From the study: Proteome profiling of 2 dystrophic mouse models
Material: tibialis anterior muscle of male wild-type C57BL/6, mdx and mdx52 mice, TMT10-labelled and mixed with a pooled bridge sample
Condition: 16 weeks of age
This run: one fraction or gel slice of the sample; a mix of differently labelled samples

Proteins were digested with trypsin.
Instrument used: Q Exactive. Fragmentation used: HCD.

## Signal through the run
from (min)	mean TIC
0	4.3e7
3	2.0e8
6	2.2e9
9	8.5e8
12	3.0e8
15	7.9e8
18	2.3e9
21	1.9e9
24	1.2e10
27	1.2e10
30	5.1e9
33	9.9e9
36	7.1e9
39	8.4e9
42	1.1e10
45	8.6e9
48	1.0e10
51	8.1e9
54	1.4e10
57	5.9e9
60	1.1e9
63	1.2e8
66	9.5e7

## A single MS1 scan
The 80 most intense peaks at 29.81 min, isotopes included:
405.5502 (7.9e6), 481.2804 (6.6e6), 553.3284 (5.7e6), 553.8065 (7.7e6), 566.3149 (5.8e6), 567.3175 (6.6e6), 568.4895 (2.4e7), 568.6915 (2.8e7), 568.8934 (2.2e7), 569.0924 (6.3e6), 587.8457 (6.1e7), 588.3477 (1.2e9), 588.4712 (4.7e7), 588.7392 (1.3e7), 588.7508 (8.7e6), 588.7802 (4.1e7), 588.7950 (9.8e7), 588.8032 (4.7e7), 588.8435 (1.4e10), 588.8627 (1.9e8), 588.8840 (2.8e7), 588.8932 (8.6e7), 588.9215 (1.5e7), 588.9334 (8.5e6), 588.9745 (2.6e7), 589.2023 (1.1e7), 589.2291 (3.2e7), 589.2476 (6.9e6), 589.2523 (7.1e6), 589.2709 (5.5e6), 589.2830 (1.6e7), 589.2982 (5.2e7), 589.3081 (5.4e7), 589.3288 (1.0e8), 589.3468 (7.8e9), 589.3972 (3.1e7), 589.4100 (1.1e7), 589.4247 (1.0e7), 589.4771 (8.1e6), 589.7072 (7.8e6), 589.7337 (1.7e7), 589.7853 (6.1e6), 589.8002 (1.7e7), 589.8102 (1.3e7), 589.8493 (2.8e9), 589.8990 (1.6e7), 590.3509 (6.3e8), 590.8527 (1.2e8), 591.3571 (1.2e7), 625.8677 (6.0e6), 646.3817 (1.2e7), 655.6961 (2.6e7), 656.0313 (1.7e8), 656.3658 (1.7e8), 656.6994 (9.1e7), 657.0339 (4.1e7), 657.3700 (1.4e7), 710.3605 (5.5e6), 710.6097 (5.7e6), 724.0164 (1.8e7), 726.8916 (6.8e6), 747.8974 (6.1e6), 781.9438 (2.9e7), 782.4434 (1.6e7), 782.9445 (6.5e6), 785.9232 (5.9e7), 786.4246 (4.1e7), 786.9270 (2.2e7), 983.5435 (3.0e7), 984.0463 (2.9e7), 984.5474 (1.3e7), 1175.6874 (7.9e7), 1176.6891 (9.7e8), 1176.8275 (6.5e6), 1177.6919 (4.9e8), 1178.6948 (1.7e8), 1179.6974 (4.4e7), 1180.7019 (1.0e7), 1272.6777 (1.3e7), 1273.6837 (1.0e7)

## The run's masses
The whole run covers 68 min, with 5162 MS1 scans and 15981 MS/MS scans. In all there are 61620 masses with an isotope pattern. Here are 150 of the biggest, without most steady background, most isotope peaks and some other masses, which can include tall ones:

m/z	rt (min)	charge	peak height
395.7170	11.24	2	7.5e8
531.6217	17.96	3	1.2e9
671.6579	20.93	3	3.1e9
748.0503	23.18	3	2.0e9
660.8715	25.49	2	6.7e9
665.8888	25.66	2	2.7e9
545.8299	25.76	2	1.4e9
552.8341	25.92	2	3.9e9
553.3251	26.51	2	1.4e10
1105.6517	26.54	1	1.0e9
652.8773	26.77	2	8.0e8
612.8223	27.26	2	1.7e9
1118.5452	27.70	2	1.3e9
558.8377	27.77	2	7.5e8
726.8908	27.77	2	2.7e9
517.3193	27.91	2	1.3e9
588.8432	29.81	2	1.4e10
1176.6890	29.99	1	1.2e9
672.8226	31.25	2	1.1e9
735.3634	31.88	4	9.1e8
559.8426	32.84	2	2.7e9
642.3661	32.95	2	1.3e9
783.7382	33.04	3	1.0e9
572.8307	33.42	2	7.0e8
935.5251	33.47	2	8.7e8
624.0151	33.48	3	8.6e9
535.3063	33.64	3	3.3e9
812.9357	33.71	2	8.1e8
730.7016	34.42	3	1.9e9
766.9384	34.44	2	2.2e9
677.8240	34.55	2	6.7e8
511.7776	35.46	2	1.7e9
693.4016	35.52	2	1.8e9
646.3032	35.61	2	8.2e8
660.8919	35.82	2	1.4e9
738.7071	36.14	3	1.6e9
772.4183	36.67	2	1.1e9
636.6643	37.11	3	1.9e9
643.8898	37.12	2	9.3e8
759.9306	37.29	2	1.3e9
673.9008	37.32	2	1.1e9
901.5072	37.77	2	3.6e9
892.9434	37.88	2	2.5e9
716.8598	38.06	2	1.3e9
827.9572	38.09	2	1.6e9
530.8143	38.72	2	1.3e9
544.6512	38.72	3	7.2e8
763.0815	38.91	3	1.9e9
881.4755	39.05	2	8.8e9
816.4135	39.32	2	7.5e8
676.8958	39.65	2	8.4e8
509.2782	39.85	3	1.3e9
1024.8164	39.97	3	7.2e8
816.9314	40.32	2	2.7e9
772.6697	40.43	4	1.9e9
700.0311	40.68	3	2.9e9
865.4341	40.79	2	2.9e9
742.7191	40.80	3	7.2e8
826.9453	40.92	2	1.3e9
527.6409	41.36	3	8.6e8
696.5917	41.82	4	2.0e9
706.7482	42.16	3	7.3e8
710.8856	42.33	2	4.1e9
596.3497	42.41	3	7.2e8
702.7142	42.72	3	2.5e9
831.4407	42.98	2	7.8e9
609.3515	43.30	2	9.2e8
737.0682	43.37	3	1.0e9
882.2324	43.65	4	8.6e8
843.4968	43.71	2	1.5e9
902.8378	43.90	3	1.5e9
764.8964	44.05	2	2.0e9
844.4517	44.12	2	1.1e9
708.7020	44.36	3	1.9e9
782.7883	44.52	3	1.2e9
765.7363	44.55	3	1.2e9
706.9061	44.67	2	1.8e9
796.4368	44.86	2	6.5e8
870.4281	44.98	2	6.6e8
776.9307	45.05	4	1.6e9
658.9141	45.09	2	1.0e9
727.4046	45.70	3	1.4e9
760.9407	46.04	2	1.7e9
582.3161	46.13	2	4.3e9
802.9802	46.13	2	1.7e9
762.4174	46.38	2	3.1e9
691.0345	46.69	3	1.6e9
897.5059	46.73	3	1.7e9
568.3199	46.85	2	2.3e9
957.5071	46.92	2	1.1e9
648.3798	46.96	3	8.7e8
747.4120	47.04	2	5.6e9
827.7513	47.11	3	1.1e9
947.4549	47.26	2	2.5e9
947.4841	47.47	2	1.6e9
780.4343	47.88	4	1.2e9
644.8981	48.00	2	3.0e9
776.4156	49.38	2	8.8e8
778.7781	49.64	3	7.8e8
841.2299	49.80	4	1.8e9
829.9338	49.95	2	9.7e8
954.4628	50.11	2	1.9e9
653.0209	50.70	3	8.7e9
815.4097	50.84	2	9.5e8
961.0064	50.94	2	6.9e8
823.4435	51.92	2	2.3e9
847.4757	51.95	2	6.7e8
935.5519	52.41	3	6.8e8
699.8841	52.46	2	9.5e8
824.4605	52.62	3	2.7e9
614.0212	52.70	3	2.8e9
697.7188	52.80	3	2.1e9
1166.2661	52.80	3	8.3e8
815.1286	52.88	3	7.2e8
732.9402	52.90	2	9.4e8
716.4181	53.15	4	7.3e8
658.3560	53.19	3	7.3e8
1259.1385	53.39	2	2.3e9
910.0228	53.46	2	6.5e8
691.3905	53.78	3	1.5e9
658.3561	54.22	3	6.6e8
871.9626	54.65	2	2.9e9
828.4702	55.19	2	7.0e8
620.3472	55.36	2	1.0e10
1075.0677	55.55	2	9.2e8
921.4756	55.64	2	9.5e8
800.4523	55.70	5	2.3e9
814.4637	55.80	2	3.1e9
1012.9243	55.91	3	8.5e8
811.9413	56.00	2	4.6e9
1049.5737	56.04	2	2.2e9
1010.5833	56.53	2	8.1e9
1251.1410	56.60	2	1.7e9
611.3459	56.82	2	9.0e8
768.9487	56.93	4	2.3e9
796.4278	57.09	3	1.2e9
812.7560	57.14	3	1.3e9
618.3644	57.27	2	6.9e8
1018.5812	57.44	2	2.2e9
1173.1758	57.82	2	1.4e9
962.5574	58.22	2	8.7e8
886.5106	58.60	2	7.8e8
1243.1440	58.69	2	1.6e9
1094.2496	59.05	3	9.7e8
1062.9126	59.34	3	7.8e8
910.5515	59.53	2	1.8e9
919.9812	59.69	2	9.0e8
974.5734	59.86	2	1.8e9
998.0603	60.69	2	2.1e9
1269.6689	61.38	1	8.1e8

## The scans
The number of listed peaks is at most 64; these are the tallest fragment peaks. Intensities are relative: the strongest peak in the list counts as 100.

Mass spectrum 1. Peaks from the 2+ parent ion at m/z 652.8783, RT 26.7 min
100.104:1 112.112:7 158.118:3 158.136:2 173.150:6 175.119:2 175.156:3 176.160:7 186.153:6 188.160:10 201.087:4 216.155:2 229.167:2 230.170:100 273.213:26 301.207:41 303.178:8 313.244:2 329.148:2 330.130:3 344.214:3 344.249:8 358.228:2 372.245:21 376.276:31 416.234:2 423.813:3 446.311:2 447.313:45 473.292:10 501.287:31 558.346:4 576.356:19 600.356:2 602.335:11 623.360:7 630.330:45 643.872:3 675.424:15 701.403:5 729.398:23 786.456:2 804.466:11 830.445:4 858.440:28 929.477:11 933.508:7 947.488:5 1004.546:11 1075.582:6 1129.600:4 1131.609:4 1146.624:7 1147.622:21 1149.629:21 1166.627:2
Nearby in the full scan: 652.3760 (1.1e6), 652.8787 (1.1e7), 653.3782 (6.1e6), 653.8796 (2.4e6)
Likeliest peptide: [TMT6plex]-AAEEVEAK[TMT6plex] - 0.99
Source protein: MICOS complex subunit Mic19 (Chchd3, Q9CRB9)
Peak assignments:
  201.087 int(AE)
  230.170 cleaved tag
  273.213 a1
  301.207 b1
  330.130 int(AEE)
  344.249 a2
  372.245 b2
  376.276 y1
  447.313 y2
  473.292 a3
  501.287 b3
  558.346 y3-H2O
  576.356 y3
  602.335 a4
  630.330 b4
  643.872 p-H2O++
  675.424 y4
  701.403 a5
  729.398 b5
  786.456 y5-H2O
  804.466 y5
  830.445 a6
  858.440 b6
  929.477 b7
  933.508 y6
  1004.546 y7

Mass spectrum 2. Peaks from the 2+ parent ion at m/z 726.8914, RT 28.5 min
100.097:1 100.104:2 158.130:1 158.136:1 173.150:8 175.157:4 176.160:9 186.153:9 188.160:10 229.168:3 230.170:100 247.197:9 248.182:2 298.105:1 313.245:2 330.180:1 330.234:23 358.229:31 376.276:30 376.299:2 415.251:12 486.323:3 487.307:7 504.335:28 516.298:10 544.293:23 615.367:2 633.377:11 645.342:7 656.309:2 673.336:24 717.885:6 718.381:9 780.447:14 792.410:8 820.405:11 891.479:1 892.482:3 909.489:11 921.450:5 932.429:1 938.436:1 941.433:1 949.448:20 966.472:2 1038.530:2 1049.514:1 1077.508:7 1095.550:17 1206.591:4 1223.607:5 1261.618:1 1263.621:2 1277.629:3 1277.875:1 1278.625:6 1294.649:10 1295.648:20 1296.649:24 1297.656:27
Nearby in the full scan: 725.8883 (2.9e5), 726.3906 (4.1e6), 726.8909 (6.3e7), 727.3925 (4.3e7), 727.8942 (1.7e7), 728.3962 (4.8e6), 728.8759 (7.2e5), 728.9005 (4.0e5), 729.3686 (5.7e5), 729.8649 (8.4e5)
Likeliest peptide: [TMT6plex]-QGEEFEQK[TMT6plex] - 0.99
Source protein: Adenylate kinase isoenzyme 1 (Ak1, Q9R0Y5)
Peak assignments:
  230.170 cleaved tag
  330.234 a1
  358.229 b1
  376.276 y1
  415.251 b2
  486.323 y2-H2O
  487.307 y2-NH3
  504.335 y2
  516.298 a3
  544.293 b3
  615.367 y3-H2O
  633.377 y3
  645.342 a4
  656.309 b4-NH3
  673.336 b4
  717.885 p-H2O++
  718.381 p-NH3++
  780.447 y4
  792.410 a5
  820.405 b5
  891.479 y5-H2O
  909.489 y5
  921.450 a6
  932.429 b6-NH3
  949.448 b6
  1038.530 y6
  1049.514 a7
  1077.508 b7
  1095.550 y7

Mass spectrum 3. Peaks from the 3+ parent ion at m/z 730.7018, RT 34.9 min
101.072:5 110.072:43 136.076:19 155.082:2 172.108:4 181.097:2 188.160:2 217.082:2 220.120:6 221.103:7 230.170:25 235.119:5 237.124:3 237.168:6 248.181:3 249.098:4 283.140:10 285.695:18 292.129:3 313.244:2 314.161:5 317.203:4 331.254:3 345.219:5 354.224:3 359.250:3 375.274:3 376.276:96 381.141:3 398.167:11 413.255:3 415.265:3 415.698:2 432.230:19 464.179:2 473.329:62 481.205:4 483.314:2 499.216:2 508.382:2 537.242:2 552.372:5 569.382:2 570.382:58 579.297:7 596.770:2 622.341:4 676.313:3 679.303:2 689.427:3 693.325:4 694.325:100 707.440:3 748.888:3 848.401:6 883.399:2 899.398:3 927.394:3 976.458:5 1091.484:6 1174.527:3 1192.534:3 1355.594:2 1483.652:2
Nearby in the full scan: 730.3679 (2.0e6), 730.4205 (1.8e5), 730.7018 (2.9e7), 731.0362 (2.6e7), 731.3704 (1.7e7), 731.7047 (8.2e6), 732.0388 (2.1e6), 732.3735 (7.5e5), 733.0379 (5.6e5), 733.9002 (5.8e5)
Likeliest peptide: [TMT6plex]-SDFDPGQDTYQHPPK[TMT6plex] - 0.99
Source protein: Aconitate hydratase, mitochondrial (Aco2, Q99KI0)
Peak assignments:
  101.072 imm. Q
  110.072 imm. H
  136.076 imm. Y
  155.082 int(PG)
  217.082 int(DT)
  230.170 cleaved tag
  235.119 int(HP)
  237.168 y2++
  283.140 int(PGQ)
  285.695 y3++
  292.129 int(YQ)
  317.203 b1
  354.224 y4++
  359.250 y1-NH3
  376.276 y1
  398.167 int(DPGQ)
  432.230 b2
  473.329 y2
  499.216 int(PGQDT)
  552.372 y3-H2O
  570.382 y3
  579.297 b3
  676.313 b4-H2O
  689.427 y4-H2O
  694.325 b4
  707.440 y4
  748.888 y11++
  848.401 b6
  899.398 b14-NH3++
  976.458 b7
  1091.484 b8
  1174.527 b9-H2O
  1192.534 b9
  1355.594 b10
  1483.652 b11

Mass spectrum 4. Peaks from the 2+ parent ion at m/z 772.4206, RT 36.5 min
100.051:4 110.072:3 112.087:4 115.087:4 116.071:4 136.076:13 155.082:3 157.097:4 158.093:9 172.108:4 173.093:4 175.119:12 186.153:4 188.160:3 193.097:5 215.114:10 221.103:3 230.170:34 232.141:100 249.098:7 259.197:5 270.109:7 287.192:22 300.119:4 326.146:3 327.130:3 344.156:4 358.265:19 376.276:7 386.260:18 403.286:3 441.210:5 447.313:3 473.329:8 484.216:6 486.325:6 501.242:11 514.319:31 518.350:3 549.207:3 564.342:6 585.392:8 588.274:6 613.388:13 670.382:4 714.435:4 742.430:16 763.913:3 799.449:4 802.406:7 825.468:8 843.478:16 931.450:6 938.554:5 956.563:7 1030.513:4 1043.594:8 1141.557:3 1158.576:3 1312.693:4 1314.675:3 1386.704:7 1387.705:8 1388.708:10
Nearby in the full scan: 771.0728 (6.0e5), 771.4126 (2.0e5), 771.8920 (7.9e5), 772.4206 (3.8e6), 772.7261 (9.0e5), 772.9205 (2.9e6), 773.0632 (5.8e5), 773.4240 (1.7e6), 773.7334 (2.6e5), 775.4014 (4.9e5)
Likeliest peptide: [TMT6plex]-GVQVETISPGDGR - 0.99
Source protein: Peptidyl-prolyl cis-trans isomerase FKBP1A (Fkbp1a, P26883)
Peak assignments:
  112.087 imm. R-NH3
  155.082 int(PG)
  158.093 y1-NH3
  175.119 y1
  215.114 y2-NH3
  230.170 cleaved tag
  232.141 y2
  259.197 a1
  270.109 int(PGD)
  287.192 b1
  327.130 int(PGDG)
  358.265 a2
  386.260 b2
  484.216 y5-NH3
  486.325 a3
  501.242 y5
  514.319 b3
  585.392 a4
  588.274 y6
  613.388 b4
  714.435 a5
  742.430 b5
  802.406 y8
  825.468 b6-H2O
  843.478 b6
  931.450 y9
  938.554 b7-H2O
  956.563 b7
  1030.513 y10
  1043.594 b8
  1141.557 y11-NH3
  1158.576 y11
  1312.693 b11

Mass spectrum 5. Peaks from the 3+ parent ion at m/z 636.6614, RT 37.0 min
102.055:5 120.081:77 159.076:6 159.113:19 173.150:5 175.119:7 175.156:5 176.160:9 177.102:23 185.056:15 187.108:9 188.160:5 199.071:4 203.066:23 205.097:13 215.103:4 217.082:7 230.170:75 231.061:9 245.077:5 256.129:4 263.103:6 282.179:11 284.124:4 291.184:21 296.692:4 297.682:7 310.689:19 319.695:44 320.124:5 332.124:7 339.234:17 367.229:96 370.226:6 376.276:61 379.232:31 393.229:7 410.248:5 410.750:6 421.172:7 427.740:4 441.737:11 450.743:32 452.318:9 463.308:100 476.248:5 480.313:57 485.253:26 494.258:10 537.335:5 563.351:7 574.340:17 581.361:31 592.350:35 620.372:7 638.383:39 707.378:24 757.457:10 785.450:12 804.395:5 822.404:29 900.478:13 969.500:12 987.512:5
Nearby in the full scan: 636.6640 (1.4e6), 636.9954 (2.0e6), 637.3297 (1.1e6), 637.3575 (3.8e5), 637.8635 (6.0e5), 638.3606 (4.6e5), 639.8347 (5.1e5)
Likeliest peptide: [TMT6plex]-HITGFDSVDDESK[TMT6plex] - 0.99
Source protein: AMP deaminase 1 (Ampd1, Q3V1D3)
Peak assignments:
  102.055 imm. E
  120.081 imm. F
  159.076 int(TG)
  159.113 int(SV-CO)
  177.102 int(GF-CO)
  185.056 int(DS-H2O)
  187.108 int(SV)
  199.071 int(ES-H2O)
  203.066 int(DS)
  205.097 int(GF)
  215.103 int(VD)
  217.082 int(ES)
  230.170 cleaved tag
  231.061 int(DD)
  245.077 int(DE)
  263.103 int(FD)
  282.179 b3-H2O++
  291.184 b3++
  310.689 b4-H2O++
  319.695 b4++
  320.124 int(GFD)
  339.234 a1
  367.229 b1
  376.276 y1
  393.229 b5++
  421.172 int(TGFD)
  441.737 b6-H2O++
  450.743 b6++
  452.318 a2
  463.308 y2
  480.313 b2
  485.253 b7-H2O++
  494.258 b7++
  563.351 b3-H2O
  574.340 y3-H2O
  581.361 b3
  592.350 y3
  620.372 b4-H2O
  638.383 b4
  707.378 y4
  757.457 a5
  785.450 b5
  804.395 y5-H2O
  822.404 y5
  900.478 b6
  969.500 b7-H2O
  987.512 b7

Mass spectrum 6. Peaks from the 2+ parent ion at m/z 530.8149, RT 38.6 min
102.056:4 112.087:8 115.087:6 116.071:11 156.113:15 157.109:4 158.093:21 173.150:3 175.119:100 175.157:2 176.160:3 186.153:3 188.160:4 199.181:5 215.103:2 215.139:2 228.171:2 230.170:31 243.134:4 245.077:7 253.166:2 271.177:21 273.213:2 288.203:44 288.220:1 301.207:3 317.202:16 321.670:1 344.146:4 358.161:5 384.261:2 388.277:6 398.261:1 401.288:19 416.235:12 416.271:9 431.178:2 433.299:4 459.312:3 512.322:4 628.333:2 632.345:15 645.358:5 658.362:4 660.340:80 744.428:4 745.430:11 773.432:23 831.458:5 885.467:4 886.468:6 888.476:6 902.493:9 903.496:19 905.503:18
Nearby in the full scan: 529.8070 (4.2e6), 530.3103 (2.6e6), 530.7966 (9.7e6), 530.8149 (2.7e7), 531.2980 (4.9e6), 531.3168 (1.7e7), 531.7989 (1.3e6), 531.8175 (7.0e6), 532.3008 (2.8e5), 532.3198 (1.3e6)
Likeliest peptide: [TMT6plex]-SVDEIIR - 0.90
Source protein: Peroxiredoxin-1 (Prdx1, P35700)
Peak assignments:
  102.056 imm. E
  112.087 imm. R-NH3
  157.109 y1-H2O
  158.093 y1-NH3
  175.119 y1
  215.103 int(VD)
  215.139 int(EI-CO)
  230.170 cleaved tag
  243.134 int(EI)
  245.077 int(DE)
  271.177 y2-NH3
  288.203 y2
  317.202 b1
  344.146 int(VDE)
  358.161 int(DEI)
  384.261 y3-NH3
  388.277 a2
  398.261 b2-H2O
  401.288 y3
  416.271 b2
  512.322 y4-H2O
  628.333 y5-NH3
  632.345 a4
  645.358 y5
  660.340 b4
  744.428 y6
  745.430 a5
  773.432 b5

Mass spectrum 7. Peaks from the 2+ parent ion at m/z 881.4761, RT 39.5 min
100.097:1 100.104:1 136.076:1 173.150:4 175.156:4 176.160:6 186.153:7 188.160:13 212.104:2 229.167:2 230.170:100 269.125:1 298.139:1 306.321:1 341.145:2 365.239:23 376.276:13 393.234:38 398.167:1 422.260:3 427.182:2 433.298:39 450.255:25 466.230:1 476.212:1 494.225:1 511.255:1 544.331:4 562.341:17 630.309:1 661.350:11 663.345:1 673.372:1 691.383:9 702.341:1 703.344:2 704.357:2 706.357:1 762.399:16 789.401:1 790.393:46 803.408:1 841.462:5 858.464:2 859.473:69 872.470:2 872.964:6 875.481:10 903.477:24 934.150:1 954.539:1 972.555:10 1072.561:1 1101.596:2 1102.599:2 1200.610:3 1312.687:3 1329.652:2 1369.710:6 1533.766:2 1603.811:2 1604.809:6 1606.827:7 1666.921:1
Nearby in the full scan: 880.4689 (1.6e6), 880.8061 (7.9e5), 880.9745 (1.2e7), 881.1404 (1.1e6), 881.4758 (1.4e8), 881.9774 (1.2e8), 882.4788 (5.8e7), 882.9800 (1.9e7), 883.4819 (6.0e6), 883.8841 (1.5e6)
Likeliest peptide: [TMT6plex]-YGPNELPAEEGK[TMT6plex] - 0.99
Source protein: Sarcoplasmic/endoplasmic reticulum calcium ATPase 1 (Atp2a1, Q8R429)
Peak assignments:
  136.076 imm. Y
  212.104 int(PN)
  230.170 cleaved tag
  269.125 int(GPN)
  298.139 int(PAE)
  341.145 int(PNE)
  365.239 a1
  376.276 y1
  393.234 b1
  398.167 int(GPNE)
  422.260 a2
  427.182 int(PAEE)
  433.298 y2
  450.255 b2
  544.331 y3-H2O
  562.341 y3
  661.350 b4
  673.372 y4-H2O
  691.383 y4
  762.399 a5
  790.393 b5
  841.462 y6-H2O
  859.473 y6
  872.470 p-H2O++
  872.964 p-NH3++
  875.481 a6
  903.477 b6
  954.539 y7-H2O
  972.555 y7
  1101.596 y8
  1102.599 y8 isotope
  1200.610 b9
  1312.687 y10
  1329.652 b10
  1369.710 y11

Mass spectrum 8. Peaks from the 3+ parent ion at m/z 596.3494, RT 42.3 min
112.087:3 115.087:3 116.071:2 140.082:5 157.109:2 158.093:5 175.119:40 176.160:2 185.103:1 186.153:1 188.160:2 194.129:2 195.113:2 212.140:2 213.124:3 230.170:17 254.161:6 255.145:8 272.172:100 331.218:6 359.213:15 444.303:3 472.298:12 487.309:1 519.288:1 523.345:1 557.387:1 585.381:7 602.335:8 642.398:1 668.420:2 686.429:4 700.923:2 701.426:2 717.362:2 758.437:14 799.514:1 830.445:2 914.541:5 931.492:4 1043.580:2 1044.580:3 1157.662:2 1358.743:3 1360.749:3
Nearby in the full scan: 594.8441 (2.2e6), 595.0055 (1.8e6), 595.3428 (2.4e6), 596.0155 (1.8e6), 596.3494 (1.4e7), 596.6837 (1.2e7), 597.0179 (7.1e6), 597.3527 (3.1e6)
Likeliest peptide: [TMT6plex]-ELLTLDEK[TMT6plex]DPR - 0.99
Source protein: Small ribosomal subunit protein uS4 (Rps9, Q6ZWN5)
Peak assignments:
  112.087 imm. R-NH3
  157.109 y1-H2O
  158.093 y1-NH3
  175.119 y1
  230.170 cleaved tag
  254.161 y2-H2O
  255.145 y2-NH3
  272.172 y2
  331.218 a1
  359.213 b1
  444.303 a2
  472.298 b2
  487.309 int(EK[TMT6plex])
  557.387 a3
  585.381 b3
  602.335 int(DEK[TMT6plex])
  668.420 b4-H2O
  686.429 b4
  700.923 b8++
  701.426 b8++ isotope
  717.362 int(DEK[TMT6plex]D)
  758.437 b9++
  799.514 b5
  914.541 b6
  1043.580 b7

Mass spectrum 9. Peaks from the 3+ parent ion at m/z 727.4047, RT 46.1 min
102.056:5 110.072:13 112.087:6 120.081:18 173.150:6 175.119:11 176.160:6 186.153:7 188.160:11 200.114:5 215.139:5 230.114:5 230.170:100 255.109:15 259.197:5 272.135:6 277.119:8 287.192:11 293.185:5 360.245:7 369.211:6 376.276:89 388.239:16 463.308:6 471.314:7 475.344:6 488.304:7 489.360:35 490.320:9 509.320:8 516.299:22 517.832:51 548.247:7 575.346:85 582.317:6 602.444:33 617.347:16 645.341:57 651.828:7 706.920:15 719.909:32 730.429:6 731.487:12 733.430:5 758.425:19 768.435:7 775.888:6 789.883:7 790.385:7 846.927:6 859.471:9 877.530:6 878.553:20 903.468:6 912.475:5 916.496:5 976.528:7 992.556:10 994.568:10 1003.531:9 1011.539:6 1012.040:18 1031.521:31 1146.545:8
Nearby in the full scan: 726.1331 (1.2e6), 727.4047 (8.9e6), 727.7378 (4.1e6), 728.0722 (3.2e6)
Likeliest peptide: [TMT6plex]-GTQEITGDDRFELIK[TMT6plex] - 0.99
Source protein: Titin (Ttn, A2ASS6)
Peak assignments:
  102.056 imm. E
  112.087 imm. R-NH3
  120.081 imm. F
  215.139 int(IT)
  230.114 int(TQ)
  230.170 cleaved tag
  259.197 a1
  272.135 int(DR)
  277.119 int(FE)
  287.192 b1
  360.245 a2
  376.276 y1
  388.239 b2
  488.304 a3
  489.360 y2
  509.320 y6-NH3++
  516.299 b3
  517.832 y6++
  548.247 int(DRFE)
  575.346 y7++
  602.444 y3
  617.347 a4
  645.341 b4
  651.828 b10++
  730.429 a5
  731.487 y4
  758.425 b5
  768.435 y11++
  789.883 b12++
  790.385 b12++ isotope
  859.471 b6
  878.553 y5
  916.496 b7
  1003.531 a8
  1031.521 b8
  1146.545 b9

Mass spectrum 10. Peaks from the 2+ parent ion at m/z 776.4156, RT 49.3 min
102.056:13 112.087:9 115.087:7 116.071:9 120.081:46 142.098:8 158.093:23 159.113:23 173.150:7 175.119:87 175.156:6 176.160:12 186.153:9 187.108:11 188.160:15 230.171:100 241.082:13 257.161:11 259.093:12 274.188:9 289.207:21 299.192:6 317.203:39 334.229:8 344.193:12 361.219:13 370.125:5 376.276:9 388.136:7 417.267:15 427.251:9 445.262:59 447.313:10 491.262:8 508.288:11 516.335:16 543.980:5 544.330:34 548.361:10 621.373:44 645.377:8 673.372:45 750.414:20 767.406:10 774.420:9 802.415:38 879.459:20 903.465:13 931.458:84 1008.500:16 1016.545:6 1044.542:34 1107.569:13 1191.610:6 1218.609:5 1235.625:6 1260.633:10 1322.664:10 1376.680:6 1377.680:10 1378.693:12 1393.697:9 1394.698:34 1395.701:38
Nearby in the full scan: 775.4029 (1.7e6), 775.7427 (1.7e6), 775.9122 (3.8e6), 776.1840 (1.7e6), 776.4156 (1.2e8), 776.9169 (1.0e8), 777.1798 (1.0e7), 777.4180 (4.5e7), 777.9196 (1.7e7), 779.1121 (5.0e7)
Likeliest peptide: [TMT6plex]-SQVEEELFSVR - 0.99
Source protein: Plectin (Plec, Q9QXS1)
Peak assignments:
  102.056 imm. E
  112.087 imm. R-NH3
  120.081 imm. F
  158.093 y1-NH3
  159.113 int(SV-CO)
  175.119 y1
  187.108 int(SV)
  230.171 cleaved tag
  241.082 int(EE-H2O)
  257.161 y2-NH3
  259.093 int(EE)
  274.188 y2
  289.207 a1
  317.203 b1
  344.193 y3-NH3
  361.219 y3
  370.125 int(EEE-H2O)
  388.136 int(EEE)
  417.267 a2
  427.251 b2-H2O
  445.262 b2
  491.262 y4-NH3
  508.288 y4
  516.335 a3
  544.330 b3
  621.373 y5
  645.377 a4
  673.372 b4
  750.414 y6
  767.406 p-H2O++
  774.420 a5
  802.415 b5
  879.459 y7
  903.465 a6
  931.458 b6
  1008.500 y8
  1016.545 a7
  1044.542 b7
  1107.569 y9
  1191.610 b8
  1218.609 y10-NH3
  1235.625 y10
  1260.633 b9-H2O

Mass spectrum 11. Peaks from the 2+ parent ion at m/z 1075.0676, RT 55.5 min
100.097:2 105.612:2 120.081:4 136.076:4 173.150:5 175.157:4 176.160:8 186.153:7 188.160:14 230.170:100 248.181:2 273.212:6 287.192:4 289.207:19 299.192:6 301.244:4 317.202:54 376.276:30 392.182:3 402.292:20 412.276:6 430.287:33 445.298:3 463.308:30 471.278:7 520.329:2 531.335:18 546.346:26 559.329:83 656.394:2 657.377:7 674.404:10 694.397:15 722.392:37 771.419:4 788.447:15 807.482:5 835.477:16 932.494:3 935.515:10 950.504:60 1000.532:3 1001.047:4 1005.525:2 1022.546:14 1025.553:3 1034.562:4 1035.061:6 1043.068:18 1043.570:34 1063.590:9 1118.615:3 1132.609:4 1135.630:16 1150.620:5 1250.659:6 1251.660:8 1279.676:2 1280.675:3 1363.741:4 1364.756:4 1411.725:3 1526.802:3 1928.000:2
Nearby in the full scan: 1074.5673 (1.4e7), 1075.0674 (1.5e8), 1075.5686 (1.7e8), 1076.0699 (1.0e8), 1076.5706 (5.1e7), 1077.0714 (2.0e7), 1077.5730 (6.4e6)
Likeliest peptide: [TMT6plex]-SLEYLDLSFNQM[Oxidation]SK[TMT6plex] - 0.99
Source protein: Lumican (Lum, P51885)
Peak assignments:
  120.081 imm. F
  136.076 imm. Y
  230.170 cleaved tag
  289.207 a1
  317.202 b1
  376.276 y1
  392.182 int(YLD)
  402.292 a2
  412.276 b2-H2O
  430.287 b2
  445.298 y2-H2O
  463.308 y2
  531.335 a3
  546.346 y3-CH4SO
  559.329 b3
  674.404 y4-CH4SO
  694.397 a4
  722.392 b4
  788.447 y5-CH4SO
  807.482 a5
  835.477 b5
  932.494 b6-H2O
  935.515 y6-CH4SO
  950.504 b6
  1022.546 y7-CH4SO
  1043.068 p-CH4SO++
  1043.570 p-CH4SO++ isotope
  1063.590 b7
  1132.609 b8-H2O
  1135.630 y8-CH4SO
  1150.620 b8
  1250.659 y9-CH4SO
  1251.660 y9-CH4SO isotope
  1279.676 b9-H2O
  1280.675 b9-H2O isotope
  1363.741 y10-CH4SO
  1364.756 y10-CH4SO isotope
  1411.725 b10
  1526.802 y11-CH4SO

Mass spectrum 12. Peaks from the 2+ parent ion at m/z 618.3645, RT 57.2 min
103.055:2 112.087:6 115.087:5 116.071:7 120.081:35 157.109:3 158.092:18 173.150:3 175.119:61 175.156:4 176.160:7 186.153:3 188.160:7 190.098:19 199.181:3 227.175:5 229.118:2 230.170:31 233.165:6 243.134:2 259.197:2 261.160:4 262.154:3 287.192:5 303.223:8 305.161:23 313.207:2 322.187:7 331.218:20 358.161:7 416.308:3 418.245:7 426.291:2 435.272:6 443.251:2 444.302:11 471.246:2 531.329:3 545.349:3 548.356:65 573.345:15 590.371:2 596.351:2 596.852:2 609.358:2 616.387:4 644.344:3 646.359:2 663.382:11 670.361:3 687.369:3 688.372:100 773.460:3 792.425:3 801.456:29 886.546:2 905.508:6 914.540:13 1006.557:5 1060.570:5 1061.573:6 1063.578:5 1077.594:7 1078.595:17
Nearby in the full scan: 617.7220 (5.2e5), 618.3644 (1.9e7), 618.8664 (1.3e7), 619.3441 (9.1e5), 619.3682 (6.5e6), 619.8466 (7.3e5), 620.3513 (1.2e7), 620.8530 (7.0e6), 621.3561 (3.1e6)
Likeliest peptide: [TMT6plex]-TLEDILFR - 0.99
Source protein: Fibrinogen gamma chain (Fgg, Q8VCM7)
Peak assignments:
  112.087 imm. R-NH3
  120.081 imm. F
  157.109 y1-H2O
  158.092 y1-NH3
  175.119 y1
  199.181 int(IL-CO)
  227.175 int(IL)
  229.118 int(DI)
  230.170 cleaved tag
  233.165 int(LF-CO)
  243.134 int(LE)
  261.160 int(LF)
  303.223 a1
  305.161 y2-NH3
  322.187 y2
  331.218 b1
  358.161 int(LED)
  416.308 a2
  418.245 y3-NH3
  426.291 b2-H2O
  435.272 y3
  444.302 b2
  471.246 int(LEDI)
  531.329 y4-NH3
  545.349 a3
  548.356 y4
  573.345 b3
  609.358 p-H2O++
  646.359 y5-NH3
  663.382 y5
  670.361 b4-H2O
  688.372 b4
  773.460 a5
  792.425 y6
  801.456 b5
  886.546 a6
  905.508 y7
  914.540 b6

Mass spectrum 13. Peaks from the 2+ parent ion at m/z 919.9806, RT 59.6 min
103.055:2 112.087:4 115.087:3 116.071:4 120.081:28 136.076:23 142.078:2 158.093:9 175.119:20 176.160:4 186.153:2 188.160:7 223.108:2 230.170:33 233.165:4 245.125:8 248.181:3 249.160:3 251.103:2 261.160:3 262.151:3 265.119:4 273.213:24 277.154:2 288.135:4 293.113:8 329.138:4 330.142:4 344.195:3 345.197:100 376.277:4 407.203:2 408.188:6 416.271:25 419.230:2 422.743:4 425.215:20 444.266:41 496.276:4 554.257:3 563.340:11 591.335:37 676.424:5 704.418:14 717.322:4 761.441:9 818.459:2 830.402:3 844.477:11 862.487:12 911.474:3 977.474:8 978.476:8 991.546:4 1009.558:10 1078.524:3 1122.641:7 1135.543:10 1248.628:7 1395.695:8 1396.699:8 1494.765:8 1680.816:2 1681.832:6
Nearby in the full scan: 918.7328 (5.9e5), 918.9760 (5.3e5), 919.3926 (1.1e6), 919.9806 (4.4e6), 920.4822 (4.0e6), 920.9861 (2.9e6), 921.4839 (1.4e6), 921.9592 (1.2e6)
Likeliest peptide: [TMT6plex]-DVFLGTFLYEYSR - 0.99
Source protein: Albumin (Alb, P07724)
Peak assignments:
  112.087 imm. R-NH3
  120.081 imm. F
  136.076 imm. Y
  158.093 y1-NH3
  175.119 y1
  223.108 int(YS-CO)
  230.170 cleaved tag
  233.165 int(FL-CO)
  245.125 y2-NH3
  249.160 int(LY-CO)
  251.103 int(YS)
  261.160 int(FL)
  262.151 y2
  265.119 int(YE-CO)
  277.154 int(LY)
  293.113 int(YE)
  345.197 b1
  407.203 y3-H2O
  408.188 y3-NH3
  416.271 a2
  419.230 int(FLGT)
  425.215 y3
  444.266 b2
  554.257 y4
  563.340 a3
  591.335 b3
  676.424 a4
  704.418 b4
  717.322 y5
  761.441 b5
  830.402 y6
  844.477 b6-H2O
  862.487 b6
  911.474 p-NH3++
  977.474 y7
  978.476 y7 isotope
  991.546 b7-H2O
  1009.558 b7
  1078.524 y8
  1122.641 b8
  1135.543 y9
  1248.628 y10
  1395.695 y11
  1396.699 y11 isotope
  1494.765 y12

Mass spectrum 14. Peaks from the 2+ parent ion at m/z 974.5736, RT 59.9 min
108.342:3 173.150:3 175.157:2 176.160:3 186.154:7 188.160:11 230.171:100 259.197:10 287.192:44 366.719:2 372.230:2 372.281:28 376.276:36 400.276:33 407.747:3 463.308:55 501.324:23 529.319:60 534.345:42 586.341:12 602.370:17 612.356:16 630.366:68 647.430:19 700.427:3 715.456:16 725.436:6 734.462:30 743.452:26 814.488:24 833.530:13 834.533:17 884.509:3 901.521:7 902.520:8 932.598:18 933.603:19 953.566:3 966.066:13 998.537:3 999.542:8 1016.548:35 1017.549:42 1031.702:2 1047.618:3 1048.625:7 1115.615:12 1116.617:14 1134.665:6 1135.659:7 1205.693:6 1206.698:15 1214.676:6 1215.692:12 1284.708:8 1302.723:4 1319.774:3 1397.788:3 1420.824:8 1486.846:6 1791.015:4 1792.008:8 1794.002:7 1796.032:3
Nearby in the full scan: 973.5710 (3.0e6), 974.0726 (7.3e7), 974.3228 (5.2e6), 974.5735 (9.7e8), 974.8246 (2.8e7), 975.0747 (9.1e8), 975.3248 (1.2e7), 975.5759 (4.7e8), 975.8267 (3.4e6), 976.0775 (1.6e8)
Likeliest peptide: [TMT6plex]-GLETIASDVVSLASK[TMT6plex] - 0.99
Source protein: Dihydrolipoyllysine-residue acetyltransferase component of pyruvate dehydrogenase complex, mitochondrial (Dlat, Q8BMF4)
Peak assignments:
  230.171 cleaved tag
  259.197 a1
  287.192 b1
  372.281 a2
  376.276 y1
  400.276 b2
  463.308 y2
  501.324 a3
  529.319 b3
  534.345 y3
  602.370 a4
  612.356 b4-H2O
  630.366 b4
  647.430 y4
  715.456 a5
  725.436 b5-H2O
  734.462 y5
  743.452 b5
  814.488 b6
  833.530 y6
  901.521 b7
  902.520 b7 isotope
  932.598 y7
  933.603 y7 isotope
  966.066 p-NH3++
  998.537 b8-H2O
  1016.548 b8
  1017.549 b8 isotope
  1047.618 y8
  1115.615 b9
  1116.617 b9 isotope
  1134.665 y9
  1135.659 y9 isotope
  1205.693 y10
  1214.676 b10

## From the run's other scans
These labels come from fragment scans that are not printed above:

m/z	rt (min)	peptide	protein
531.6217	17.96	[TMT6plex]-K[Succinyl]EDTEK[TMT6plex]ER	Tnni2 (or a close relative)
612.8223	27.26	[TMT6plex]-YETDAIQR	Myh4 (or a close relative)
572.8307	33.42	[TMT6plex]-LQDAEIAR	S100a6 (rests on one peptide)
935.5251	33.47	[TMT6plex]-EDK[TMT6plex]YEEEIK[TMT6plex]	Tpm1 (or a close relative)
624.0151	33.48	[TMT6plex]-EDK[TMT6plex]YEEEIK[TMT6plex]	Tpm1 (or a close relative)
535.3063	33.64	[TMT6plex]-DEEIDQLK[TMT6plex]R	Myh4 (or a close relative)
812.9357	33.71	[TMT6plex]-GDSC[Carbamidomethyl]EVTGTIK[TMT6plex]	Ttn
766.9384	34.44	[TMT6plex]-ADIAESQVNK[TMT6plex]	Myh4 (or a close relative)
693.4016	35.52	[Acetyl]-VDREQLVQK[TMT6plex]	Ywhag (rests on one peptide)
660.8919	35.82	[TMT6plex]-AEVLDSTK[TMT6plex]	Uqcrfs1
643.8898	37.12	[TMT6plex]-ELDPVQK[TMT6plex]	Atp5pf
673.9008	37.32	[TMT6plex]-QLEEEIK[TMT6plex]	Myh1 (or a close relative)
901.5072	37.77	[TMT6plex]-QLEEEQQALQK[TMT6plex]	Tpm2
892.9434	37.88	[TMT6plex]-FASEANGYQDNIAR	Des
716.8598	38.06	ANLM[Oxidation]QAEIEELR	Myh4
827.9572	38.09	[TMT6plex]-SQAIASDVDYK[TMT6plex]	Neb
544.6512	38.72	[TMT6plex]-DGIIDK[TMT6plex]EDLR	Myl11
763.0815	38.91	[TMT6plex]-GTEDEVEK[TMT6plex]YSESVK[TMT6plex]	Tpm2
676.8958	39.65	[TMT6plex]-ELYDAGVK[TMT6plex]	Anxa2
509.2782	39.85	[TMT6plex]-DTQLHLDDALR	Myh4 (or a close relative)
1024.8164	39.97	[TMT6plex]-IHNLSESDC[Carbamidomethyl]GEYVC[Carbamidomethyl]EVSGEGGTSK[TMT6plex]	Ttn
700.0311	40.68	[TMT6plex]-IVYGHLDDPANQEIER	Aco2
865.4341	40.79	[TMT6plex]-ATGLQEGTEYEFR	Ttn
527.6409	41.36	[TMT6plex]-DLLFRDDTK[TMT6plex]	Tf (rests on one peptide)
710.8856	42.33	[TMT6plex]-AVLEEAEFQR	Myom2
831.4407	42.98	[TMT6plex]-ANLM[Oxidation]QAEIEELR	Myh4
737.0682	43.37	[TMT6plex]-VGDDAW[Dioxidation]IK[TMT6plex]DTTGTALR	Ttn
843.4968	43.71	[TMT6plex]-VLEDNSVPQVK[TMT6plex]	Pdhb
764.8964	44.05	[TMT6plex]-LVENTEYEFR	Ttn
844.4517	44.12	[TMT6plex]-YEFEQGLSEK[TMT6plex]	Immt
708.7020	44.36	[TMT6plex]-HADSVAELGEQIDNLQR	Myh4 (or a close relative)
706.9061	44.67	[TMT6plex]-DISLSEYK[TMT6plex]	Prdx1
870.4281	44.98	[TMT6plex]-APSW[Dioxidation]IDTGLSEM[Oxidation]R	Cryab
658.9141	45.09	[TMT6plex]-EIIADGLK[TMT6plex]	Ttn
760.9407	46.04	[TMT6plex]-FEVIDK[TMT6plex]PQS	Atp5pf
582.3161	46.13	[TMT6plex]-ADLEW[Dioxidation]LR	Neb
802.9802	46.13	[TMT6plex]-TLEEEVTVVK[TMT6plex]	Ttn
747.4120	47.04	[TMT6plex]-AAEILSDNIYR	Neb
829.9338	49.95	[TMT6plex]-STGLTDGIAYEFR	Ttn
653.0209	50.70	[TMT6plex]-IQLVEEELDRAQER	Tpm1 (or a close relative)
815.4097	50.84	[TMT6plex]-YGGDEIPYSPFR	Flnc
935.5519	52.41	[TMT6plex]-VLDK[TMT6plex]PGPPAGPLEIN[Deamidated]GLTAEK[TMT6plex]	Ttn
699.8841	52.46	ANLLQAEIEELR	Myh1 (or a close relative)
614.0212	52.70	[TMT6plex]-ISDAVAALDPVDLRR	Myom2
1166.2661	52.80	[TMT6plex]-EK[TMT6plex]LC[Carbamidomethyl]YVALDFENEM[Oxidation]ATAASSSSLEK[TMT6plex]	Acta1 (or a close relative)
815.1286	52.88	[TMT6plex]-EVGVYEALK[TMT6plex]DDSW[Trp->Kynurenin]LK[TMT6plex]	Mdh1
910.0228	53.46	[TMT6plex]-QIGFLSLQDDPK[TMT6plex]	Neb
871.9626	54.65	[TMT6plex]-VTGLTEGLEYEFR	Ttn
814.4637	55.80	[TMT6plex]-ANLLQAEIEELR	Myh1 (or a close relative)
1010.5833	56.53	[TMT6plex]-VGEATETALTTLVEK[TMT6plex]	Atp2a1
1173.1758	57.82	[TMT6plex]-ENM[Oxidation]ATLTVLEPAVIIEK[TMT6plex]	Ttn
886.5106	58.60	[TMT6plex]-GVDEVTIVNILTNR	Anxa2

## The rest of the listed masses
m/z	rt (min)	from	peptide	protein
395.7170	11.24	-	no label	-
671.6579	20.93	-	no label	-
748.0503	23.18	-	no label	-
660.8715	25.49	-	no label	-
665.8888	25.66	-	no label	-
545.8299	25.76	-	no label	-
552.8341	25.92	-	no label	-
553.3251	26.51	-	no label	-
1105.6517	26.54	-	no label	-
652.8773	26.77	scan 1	[TMT6plex]-AAEEVEAK[TMT6plex]	Chchd3
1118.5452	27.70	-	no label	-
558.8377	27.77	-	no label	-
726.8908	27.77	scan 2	[TMT6plex]-QGEEFEQK[TMT6plex]	Ak1
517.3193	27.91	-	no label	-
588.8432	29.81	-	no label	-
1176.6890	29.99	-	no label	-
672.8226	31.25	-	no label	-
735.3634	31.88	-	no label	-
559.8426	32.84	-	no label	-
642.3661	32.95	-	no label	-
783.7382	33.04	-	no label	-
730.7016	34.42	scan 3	[TMT6plex]-SDFDPGQDTYQHPPK[TMT6plex]	Aco2
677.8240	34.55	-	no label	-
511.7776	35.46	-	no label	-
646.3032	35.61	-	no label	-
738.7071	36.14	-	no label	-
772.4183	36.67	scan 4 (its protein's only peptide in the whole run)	[TMT6plex]-GVQVETISPGDGR	Fkbp1a (rests on one peptide)
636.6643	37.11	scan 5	[TMT6plex]-HITGFDSVDDESK[TMT6plex]	Ampd1
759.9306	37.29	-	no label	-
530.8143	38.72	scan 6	[TMT6plex]-SVDEIIR	Prdx1
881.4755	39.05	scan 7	[TMT6plex]-YGPNELPAEEGK[TMT6plex]	Atp2a1
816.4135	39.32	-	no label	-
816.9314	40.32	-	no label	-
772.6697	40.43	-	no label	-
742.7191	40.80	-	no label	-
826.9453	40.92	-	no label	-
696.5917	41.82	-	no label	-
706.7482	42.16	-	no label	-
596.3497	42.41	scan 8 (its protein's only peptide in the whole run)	[TMT6plex]-ELLTLDEK[TMT6plex]DPR	Rps9 (rests on one peptide)
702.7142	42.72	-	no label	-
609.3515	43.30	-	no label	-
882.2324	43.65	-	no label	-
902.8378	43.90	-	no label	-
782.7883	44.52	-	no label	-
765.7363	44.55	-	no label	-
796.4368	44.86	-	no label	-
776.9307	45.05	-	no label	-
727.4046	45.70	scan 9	[TMT6plex]-GTQEITGDDRFELIK[TMT6plex]	Ttn
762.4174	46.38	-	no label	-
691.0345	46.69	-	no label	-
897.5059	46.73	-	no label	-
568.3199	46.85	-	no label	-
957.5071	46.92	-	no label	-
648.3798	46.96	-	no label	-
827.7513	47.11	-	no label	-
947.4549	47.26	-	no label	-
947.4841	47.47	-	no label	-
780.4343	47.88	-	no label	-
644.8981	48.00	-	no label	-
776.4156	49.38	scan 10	[TMT6plex]-SQVEEELFSVR	Plec
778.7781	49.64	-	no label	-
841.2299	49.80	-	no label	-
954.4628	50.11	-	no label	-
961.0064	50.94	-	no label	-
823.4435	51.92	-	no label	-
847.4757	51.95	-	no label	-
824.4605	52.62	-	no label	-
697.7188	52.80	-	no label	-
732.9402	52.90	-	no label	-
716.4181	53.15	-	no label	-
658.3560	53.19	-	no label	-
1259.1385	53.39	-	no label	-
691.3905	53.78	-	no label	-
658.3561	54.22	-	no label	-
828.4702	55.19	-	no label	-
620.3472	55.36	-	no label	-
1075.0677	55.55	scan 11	[TMT6plex]-SLEYLDLSFNQM[Oxidation]SK[TMT6plex]	Lum
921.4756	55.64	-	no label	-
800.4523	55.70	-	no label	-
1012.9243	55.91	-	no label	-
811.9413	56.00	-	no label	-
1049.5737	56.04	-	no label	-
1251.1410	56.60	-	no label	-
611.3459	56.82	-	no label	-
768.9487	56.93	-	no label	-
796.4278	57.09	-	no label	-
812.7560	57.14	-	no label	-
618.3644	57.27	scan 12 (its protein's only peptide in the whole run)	[TMT6plex]-TLEDILFR	Fgg (rests on one peptide)
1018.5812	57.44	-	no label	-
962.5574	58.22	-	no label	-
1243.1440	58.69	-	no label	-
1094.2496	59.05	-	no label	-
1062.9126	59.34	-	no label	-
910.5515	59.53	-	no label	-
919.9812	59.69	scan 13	[TMT6plex]-DVFLGTFLYEYSR	Alb
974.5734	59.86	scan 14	[TMT6plex]-GLETIASDVVSLASK[TMT6plex]	Dlat
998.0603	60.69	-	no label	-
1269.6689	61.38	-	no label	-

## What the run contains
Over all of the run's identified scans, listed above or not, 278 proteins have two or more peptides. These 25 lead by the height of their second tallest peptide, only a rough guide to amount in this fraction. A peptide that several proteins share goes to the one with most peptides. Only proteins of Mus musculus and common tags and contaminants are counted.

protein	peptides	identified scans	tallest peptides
Tropomyosin alpha-1 chain (Tpm1, P58771)	23	58	8.7e9 8.6e9 1.1e9
Sarcoplasmic/endoplasmic reticulum calcium ATPase 1 (Atp2a1, Q8R429)	20	35	8.8e9 8.1e9 5.1e8
Nebulin (Neb, A0A571BF58)	58	86	5.6e9 4.3e9 1.6e9
Myosin-4 (Myh4, Q5SX39)	86	171	7.8e9 3.3e9 2.2e9
Titin (Ttn, A2ASS6)	196	246	2.9e9 2.9e9 2.0e9
Myomesin 2 (Myom2, Q14BI5)	14	22	4.1e9 2.8e9 4.8e8
Tropomyosin beta chain (Tpm2, P58774)	16	21	3.6e9 1.9e9 2.3e8
Aconitate hydratase, mitochondrial (Aco2, Q99KI0)	8	18	2.9e9 1.9e9 1.3e8
Peroxiredoxin-1 (Prdx1, P35700)	3	5	1.8e9 1.3e9 4.3e7
Myosin-1 (Myh1, Q5SX40)	26	44	3.1e9 1.1e9 5.2e8
ATP synthase peripheral stalk subunit F6, mitochondrial (Atp5pf, P97450)	5	6	1.7e9 9.3e8 6.2e7
Annexin A2 (Anxa2, P07356)	5	6	8.4e8 7.8e8 4.0e8
Myosin regulatory light chain 11 (Myl11, P97457)	15	20	1.8e9 7.2e8 5.1e8
Plectin (Plec, Q9QXS1)	34	41	8.8e8 5.0e8 4.0e8
ADP/ATP translocase 1 (Slc25a4, P48962)	4	5	8.2e8 4.5e8 6.1e7
Annexin A6 (Anxa6, P14824)	6	8	1.3e9 4.3e8 4.0e7
Creatine kinase M-type (Ckm, P07310)	8	11	5.2e8 3.6e8 2.0e8
Actin, alpha skeletal muscle (Acta1, P68134)	11	12	8.3e8 3.3e8 3.2e8
Myosin-binding protein C, slow-type (Mybpc1, Q6P6L5)	8	11	3.7e8 3.1e8 6.0e7
Myotilin (Myot, Q9JIF9)	4	8	5.2e8 2.7e8 9.3e6
Filamin-C (Flnc, Q8VHX6)	9	14	9.5e8 2.6e8 1.3e8
Myosin-binding protein C, fast-type (Mybpc2, Q5XKE0)	14	21	5.1e8 2.1e8 7.0e7
NADH dehydrogenase [ubiquinone] iron-sulfur protein 3, mitochondrial (Ndufs3, Q9DCT2)	4	5	7.5e8 2.1e8 2.5e7
Parvalbumin alpha (Pvalb, P32848)	4	10	3.9e8 1.8e8 3.5e7
Laminin subunit alpha-2 (Lama2, Q60675)	6	8	3.2e8 1.8e8 8.2e7